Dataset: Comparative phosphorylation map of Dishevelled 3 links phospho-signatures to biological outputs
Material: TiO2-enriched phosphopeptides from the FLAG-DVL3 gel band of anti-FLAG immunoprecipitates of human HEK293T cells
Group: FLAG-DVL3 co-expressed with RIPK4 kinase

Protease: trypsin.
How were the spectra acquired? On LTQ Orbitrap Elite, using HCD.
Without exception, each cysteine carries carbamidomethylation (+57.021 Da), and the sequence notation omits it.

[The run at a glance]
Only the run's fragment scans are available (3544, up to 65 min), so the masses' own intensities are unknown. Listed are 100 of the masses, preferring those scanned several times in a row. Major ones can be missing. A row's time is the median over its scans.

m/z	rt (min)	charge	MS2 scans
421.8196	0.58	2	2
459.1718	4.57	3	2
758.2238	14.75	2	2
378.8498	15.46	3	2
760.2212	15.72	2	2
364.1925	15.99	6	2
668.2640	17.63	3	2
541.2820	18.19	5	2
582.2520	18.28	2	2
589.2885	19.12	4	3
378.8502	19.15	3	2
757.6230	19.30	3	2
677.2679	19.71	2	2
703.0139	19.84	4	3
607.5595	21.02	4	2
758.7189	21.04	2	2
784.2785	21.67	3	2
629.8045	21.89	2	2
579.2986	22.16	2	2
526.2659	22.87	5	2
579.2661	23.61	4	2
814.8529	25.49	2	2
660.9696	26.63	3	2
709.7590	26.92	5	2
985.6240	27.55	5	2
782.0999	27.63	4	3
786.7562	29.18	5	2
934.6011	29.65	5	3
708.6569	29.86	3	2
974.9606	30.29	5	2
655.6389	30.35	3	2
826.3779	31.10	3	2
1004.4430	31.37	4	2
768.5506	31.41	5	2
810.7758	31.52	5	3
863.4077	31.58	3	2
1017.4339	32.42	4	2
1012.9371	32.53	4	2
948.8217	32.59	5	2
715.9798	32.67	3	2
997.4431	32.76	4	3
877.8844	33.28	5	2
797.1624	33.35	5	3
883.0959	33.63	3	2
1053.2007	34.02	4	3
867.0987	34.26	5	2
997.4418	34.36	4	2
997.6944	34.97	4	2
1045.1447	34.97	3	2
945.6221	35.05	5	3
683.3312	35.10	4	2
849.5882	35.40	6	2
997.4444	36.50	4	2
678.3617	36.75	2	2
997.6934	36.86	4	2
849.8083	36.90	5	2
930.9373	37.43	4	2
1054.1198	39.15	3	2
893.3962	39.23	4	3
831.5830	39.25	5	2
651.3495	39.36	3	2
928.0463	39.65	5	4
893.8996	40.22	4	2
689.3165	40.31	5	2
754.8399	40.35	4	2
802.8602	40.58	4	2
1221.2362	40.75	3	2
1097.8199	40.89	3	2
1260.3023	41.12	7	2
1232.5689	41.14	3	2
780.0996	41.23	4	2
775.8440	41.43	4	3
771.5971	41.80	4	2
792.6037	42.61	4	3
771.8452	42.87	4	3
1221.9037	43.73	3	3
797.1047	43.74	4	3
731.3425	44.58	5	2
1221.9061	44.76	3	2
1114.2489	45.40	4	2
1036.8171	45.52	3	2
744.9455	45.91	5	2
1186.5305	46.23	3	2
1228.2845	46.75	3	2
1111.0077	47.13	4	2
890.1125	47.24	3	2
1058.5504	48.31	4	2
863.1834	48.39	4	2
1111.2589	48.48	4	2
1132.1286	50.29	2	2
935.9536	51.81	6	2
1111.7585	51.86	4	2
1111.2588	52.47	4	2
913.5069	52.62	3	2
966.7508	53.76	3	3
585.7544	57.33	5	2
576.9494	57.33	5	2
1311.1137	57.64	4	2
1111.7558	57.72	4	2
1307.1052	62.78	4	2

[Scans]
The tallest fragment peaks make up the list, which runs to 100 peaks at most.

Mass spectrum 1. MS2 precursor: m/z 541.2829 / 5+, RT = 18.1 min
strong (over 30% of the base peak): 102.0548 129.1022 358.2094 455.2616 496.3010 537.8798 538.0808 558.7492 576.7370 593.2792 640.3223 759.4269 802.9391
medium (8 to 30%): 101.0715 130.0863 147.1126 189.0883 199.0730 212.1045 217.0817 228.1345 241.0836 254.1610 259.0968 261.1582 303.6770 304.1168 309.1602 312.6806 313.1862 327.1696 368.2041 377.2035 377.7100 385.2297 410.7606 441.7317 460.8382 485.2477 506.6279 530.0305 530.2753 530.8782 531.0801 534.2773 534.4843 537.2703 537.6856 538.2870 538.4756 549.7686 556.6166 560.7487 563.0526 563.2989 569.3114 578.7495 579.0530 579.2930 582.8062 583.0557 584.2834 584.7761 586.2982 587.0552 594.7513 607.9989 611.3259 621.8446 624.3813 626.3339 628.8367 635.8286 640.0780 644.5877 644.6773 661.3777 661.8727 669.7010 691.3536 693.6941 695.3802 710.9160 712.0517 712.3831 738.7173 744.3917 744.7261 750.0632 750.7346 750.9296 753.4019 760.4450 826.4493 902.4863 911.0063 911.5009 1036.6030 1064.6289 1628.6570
Proposed peptide: RPNKQEESESPVERPLKENPPNK
Posterior probability: 99%
Annotation: 101.0715 [imm Q]; 102.0548 [imm E]; 129.1022 [y1-H2O+]; 130.0863 [y1-NH3+]; 147.1126 [y1+]; 189.0883 [internal ES-CO]; 199.0730 [internal ES-H2O]; 212.1045 [internal PN]; 217.0817 [internal ES]; 228.1345 [y4++]; 254.1610 [b2+]; 261.1582 [y2+]; 303.6770 [b5-H2O++]; 304.1168 [internal SES]; 312.6806 [b5++]; 358.2094 [y3+]; 368.2041 [b3+]; 377.2035 [b6++]; 441.7317 [b7++]; 455.2616 [y4+]; 485.2477 [b8++]; 496.3010 [b4+]; 506.6279 [y13+++]; 537.6856 [p-H2O^5]; 537.8798 [p-NH3^5]; 538.0808 [p-NH3^5 isotope]; 549.7686 [b9++]; 569.3114 [y5+]; 584.2834 [b10-H2O++]; 584.7761 [b10-NH3++]; 593.2792 [b10++]; 626.3339 [b16+++]; 661.3777 [y11++]; 693.6941 [y18+++]; 750.0632 [b19+++]; 753.4019 [b6+]; 759.4269 [y13++]; 802.9391 [y14++]; 826.4493 [y7+]

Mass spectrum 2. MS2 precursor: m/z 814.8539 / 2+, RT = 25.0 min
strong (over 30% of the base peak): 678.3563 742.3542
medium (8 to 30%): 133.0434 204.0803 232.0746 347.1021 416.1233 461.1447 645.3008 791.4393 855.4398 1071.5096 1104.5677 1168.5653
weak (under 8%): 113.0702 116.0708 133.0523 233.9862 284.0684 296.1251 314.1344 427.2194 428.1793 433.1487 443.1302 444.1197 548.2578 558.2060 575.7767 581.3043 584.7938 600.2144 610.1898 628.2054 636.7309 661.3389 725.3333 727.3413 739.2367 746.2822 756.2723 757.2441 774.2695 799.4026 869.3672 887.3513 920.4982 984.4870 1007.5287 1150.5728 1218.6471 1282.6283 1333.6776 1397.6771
Proposed peptide: CADNPSELPPPM(ox)ER
Posterior probability: 98%
Annotation: 133.0434 [a1+]; 204.0803 [a2+]; 232.0746 [b2+]; 296.1251 [internal PSE-H2O]; 314.1344 [internal PSE]; 347.1021 [b3+]; 427.2194 [internal PSEL]; 428.1793 [internal NPSE]; 433.1487 [a4+]; 443.1302 [b4-H2O+]; 444.1197 [b4-NH3+]; 461.1447 [b4+]; 548.2578 [y4+]; 558.2060 [b5+]; 575.7767 [y10-H2O++]; 581.3043 [y5-CH4SO+]; 584.7938 [y10++]; 628.2054 [b6-NH3+]; 645.3008 [y5+]; 678.3563 [y6-CH4SO+]; 725.3333 [y6-NH3+]; 742.3542 [y6+]; 746.2822 [a7+]; 756.2723 [b7-H2O+]; 757.2441 [b7-NH3+]; 774.2695 [b7+]; 791.4393 [y7-CH4SO+]; 855.4398 [y7+]; 887.3513 [b8+]; 984.4870 [y8+]; 1071.5096 [y9+]; 1104.5677 [y10-CH4SO+]; 1150.5728 [y10-H2O+]; 1168.5653 [y10+]; 1282.6283 [y11+]

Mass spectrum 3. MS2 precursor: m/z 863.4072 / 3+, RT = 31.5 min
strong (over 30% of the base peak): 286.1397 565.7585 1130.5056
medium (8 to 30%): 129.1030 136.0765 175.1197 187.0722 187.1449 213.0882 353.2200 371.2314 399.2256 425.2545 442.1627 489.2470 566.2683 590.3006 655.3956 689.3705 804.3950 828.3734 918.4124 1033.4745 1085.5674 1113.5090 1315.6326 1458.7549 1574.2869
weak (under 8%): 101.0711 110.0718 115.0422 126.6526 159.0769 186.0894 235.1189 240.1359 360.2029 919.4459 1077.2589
Proposed peptide: EGVILTNESAASTGQPDNDVTEGQR
Posterior probability: 99%
Annotation: 101.0711 [imm Q]; 159.0769 [a2+]; 175.1197 [y1+]; 186.0894 [internal GQ]; 187.0722 [b2+]; 213.0882 [internal PD]; 286.1397 [b3+]; 360.2029 [y3+]; 371.2314 [a4+]; 399.2256 [b4+]; 442.1627 [internal PDND]; 489.2470 [y4+]; 565.7585 [y10++]; 590.3006 [y5+]; 689.3705 [y6+]; 804.3950 [y7+]; 918.4124 [y8+]; 1033.4745 [y9+]; 1085.5674 [b11+]; 1113.5090 [y10-NH3+]; 1130.5056 [y10+]

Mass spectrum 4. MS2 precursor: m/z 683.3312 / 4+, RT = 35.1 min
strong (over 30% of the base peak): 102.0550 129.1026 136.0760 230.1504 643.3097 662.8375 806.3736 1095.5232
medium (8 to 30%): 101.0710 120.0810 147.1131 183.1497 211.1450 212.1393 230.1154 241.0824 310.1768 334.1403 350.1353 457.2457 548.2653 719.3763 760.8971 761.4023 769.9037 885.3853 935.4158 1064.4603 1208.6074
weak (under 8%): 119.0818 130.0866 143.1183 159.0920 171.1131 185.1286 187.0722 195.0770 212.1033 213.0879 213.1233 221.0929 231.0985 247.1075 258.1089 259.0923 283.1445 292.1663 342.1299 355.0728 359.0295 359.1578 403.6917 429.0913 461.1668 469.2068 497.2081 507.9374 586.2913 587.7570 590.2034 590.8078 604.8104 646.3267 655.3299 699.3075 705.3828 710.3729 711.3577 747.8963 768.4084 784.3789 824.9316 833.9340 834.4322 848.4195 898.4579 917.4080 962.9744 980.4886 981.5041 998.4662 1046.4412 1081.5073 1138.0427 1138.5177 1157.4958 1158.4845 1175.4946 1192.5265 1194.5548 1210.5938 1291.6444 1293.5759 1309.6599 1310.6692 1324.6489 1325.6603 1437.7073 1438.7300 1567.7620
Proposed peptide: TKPIWTRNPDDITQEEYGEFYK
Posterior probability: 99%
Annotation: 101.0710 [imm Q]; 102.0550 [imm E]; 120.0810 [imm F]; 129.1026 [y1-H2O+]; 130.0866 [y1-NH3+]; 136.0760 [imm Y]; 147.1131 [y1+]; 159.0920 [imm W]; 183.1497 [internal PI-CO]; 187.0722 [internal GE]; 211.1450 [internal PI]; 212.1033 [internal NP]; 212.1393 [b2-H2O+]; 213.0879 [internal PD]; 213.1233 [b2-NH3+]; 221.0929 [internal YG]; 230.1154 [internal TQ]; 230.1504 [b2+]; 231.0985 [internal EE-CO]; 241.0824 [internal EE-H2O]; 258.1089 [internal QE]; 259.0923 [internal EE]; 292.1663 [y2-H2O+]; 310.1768 [y2+]; 334.1403 [internal GEF]; 350.1353 [internal EYG]; 359.1578 [internal TQE]; 403.6917 [y6++]; 457.2457 [y3+]; 497.2081 [internal YGEF]; 586.2913 [y4+]; 587.7570 [y9-H2O++]; 643.3097 [y5+]; 662.8375 [b11++]; 710.3729 [b12-H2O++]; 719.3763 [b12++]; 760.8971 [b13-H2O++]; 761.4023 [b13-H2O++ isotope]; 769.9037 [b13++]; 806.3736 [y6+]; 824.9316 [b14-H2O++]; 833.9340 [b14++]; 834.4322 [b14++ isotope]; 898.4579 [b15++]; 917.4080 [y7-H2O+]; 935.4158 [y7+]; 962.9744 [b16++]; 1046.4412 [y8-H2O+]; 1064.4603 [y8+]; 1175.4946 [y9-NH3+]; 1192.5265 [y9+]; 1293.5759 [y10+]

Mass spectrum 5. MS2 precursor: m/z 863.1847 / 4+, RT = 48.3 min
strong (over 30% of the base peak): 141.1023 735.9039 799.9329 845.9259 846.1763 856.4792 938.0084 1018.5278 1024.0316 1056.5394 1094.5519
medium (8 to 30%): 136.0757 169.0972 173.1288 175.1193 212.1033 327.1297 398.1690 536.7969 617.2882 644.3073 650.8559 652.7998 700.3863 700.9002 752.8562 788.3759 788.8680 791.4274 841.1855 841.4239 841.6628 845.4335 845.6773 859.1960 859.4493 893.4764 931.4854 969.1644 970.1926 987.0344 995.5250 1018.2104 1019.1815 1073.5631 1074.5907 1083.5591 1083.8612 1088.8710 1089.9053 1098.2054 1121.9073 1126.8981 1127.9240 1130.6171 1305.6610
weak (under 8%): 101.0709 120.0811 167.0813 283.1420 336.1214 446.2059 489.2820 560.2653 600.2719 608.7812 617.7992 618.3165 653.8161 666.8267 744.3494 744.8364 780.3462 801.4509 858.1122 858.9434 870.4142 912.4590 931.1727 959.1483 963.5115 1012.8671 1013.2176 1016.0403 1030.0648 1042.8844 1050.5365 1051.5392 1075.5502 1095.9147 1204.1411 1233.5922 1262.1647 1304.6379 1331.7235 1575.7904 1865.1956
Proposed peptide: APNDFNLRDFNVGDYIQAVLDRNLAENISR
Posterior probability: 99%
Annotation: 101.0709 [imm Q]; 120.0811 [imm F]; 136.0757 [imm Y]; 141.1023 [a2+]; 169.0972 [b2+]; 175.1193 [y1+]; 212.1033 [internal PN]; 283.1420 [b3+]; 327.1297 [internal PND]; 336.1214 [internal GDY]; 398.1690 [b4+]; 489.2820 [y4+]; 536.7969 [y9++]; 618.3165 [y5+]; 650.8559 [y11++]; 652.7998 [b11++]; 700.3863 [y12++]; 735.9039 [y13++]; 788.3759 [b14++]; 791.4274 [y14-NH3++]; 799.9329 [y14++]; 841.4239 [y22+++]; 845.4335 [b22+++]; 856.4792 [y15++]; 858.9434 [p-NH3++++]; 859.1960 [p-NH3++++ isotope]; 859.4493 [p-NH3++++ 2nd isotope]; 893.4764 [y23+++]; 931.1727 [y24+++]; 938.0084 [y16++]; 969.1644 [y25+++]; 995.5250 [y17++]; 1018.2104 [y26+++]; 1024.0316 [y18++]; 1056.5394 [y27+++]; 1073.5631 [y19++]; 1094.5519 [y28+++]; 1126.8981 [y29+++]; 1204.1411 [y21++]; 1575.7904 [y27-NH3++]

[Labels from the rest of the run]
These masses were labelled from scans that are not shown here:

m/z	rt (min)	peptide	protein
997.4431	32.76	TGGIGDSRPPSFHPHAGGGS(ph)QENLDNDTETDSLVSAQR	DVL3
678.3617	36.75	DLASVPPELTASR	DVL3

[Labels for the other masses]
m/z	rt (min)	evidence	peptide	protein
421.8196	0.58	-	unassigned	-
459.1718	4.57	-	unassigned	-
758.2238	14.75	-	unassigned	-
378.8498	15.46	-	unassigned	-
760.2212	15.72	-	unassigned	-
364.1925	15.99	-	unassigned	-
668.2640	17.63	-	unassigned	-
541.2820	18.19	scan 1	RPNKQEESESPVERPLKENPPNK	SRPK1
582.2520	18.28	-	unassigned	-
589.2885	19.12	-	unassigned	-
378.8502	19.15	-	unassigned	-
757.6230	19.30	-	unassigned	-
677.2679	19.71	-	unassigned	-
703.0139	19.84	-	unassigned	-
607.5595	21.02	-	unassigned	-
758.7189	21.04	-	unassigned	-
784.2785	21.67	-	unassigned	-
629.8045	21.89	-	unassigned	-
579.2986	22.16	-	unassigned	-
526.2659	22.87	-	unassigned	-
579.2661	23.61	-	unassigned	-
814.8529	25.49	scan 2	CADNPSELPPPM(ox)ER	DVL3
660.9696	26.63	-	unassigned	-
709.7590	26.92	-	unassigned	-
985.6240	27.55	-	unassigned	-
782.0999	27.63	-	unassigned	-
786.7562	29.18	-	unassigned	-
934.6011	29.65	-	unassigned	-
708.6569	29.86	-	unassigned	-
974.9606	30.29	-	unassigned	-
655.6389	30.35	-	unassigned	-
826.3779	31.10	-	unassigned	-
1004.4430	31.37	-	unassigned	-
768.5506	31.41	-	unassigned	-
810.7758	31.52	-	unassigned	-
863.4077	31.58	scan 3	EGVILTNESAASTGQPDNDVTEGQR	NSUN2
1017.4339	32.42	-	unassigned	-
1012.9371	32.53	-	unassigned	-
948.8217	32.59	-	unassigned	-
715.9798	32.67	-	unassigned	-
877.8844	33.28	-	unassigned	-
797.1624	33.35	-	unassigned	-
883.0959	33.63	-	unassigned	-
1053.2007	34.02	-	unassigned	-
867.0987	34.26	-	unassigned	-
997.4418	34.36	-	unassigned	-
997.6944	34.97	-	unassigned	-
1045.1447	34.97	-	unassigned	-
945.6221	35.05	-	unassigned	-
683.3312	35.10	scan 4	TKPIWTRNPDDITQEEYGEFYK	HSP90AB1
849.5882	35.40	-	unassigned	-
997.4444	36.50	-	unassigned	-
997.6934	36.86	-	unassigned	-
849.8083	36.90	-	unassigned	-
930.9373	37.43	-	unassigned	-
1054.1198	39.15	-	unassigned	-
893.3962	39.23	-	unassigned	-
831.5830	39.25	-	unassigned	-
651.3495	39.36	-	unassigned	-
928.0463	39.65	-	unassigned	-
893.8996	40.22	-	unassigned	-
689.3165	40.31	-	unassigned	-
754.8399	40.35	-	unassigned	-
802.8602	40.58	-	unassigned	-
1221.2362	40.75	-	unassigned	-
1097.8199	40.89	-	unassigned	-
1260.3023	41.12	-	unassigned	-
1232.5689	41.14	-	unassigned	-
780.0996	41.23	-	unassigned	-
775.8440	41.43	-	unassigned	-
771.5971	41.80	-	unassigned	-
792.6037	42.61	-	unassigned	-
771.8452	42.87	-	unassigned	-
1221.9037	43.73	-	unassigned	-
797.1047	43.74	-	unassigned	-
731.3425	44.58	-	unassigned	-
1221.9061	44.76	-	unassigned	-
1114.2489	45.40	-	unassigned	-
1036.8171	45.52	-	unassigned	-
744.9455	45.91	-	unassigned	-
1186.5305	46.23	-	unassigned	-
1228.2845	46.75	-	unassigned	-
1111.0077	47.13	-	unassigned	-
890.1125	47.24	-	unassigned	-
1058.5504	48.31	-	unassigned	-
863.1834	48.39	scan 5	APNDFNLRDFNVGDYIQAVLDRNLAENISR	PYGL
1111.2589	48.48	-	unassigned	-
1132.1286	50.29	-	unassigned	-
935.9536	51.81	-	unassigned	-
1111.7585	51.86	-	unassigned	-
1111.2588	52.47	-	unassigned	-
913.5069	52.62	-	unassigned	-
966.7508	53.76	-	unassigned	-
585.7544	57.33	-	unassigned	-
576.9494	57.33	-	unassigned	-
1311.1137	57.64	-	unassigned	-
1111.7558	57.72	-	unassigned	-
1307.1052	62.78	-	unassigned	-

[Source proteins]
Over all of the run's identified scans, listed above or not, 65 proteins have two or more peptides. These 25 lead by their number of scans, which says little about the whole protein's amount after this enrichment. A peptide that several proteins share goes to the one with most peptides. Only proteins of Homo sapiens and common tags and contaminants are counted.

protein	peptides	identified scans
Segment polarity protein dishevelled homolog DVL-3 (DVL3, Q92997)	56	122
Heat shock protein HSP 90-beta (HSP90AB1, P08238)	29	33
Heterogeneous nuclear ribonucleoprotein U-like protein 1 (HNRNPUL1, Q9BUJ2)	18	23
Nucleolar RNA helicase 2 (DDX21, Q9NR30)	11	14
Segment polarity protein dishevelled homolog DVL-2 (DVL2, O14641)	8	13
RNA-binding protein EWS (EWSR1, Q01844)	8	12
Endoplasmin (HSP90B1, P14625)	10	11
Keratin, type I cytoskeletal 9 (KRT9, P35527), a common contaminant	9	9
X-ray repair cross-complementing protein 5 (XRCC5, P13010)	7	9
Heat shock protein HSP 90-alpha (HSP90AA1, P07900)	8	8
Keratin, type I cytoskeletal 10 (KRT10, P13645), a common contaminant	7	8
DnaJ homolog subfamily C member 10 (DNAJC10, Q8IXB1)	7	7
Dixin (DIXDC1, Q155Q3)	6	7
Interleukin enhancer-binding factor 3 (ILF3, Q12906)	6	6
Nucleolin (NCL, P19338)	6	6
Keratin, type II cytoskeletal 2 epidermal (KRT2, P35908), a common contaminant	6	6
Keratin, type II cytoskeletal 1 (KRT1, P04264), a common contaminant	6	6
Chymotrypsinogen A (P00766, Bos taurus), a common contaminant	6	6
Albumin (ALB, P02769, Bos taurus), a common contaminant	5	6
N-alpha-acetyltransferase 15, NatA auxiliary subunit (NAA15, Q9BXJ9)	4	6
26S proteasome non-ATPase regulatory subunit 2 (PSMD2, Q13200)	4	6
RNA-binding protein FUS (FUS, P35637)	5	5
ATP-dependent RNA helicase DDX1 (DDX1, Q92499)	5	5
Receptor-interacting serine/threonine-protein kinase 4 (RIPK4, P57078)	4	5
RNA cytosine C(5)-methyltransferase NSUN2 (NSUN2, Q08J23)	4	4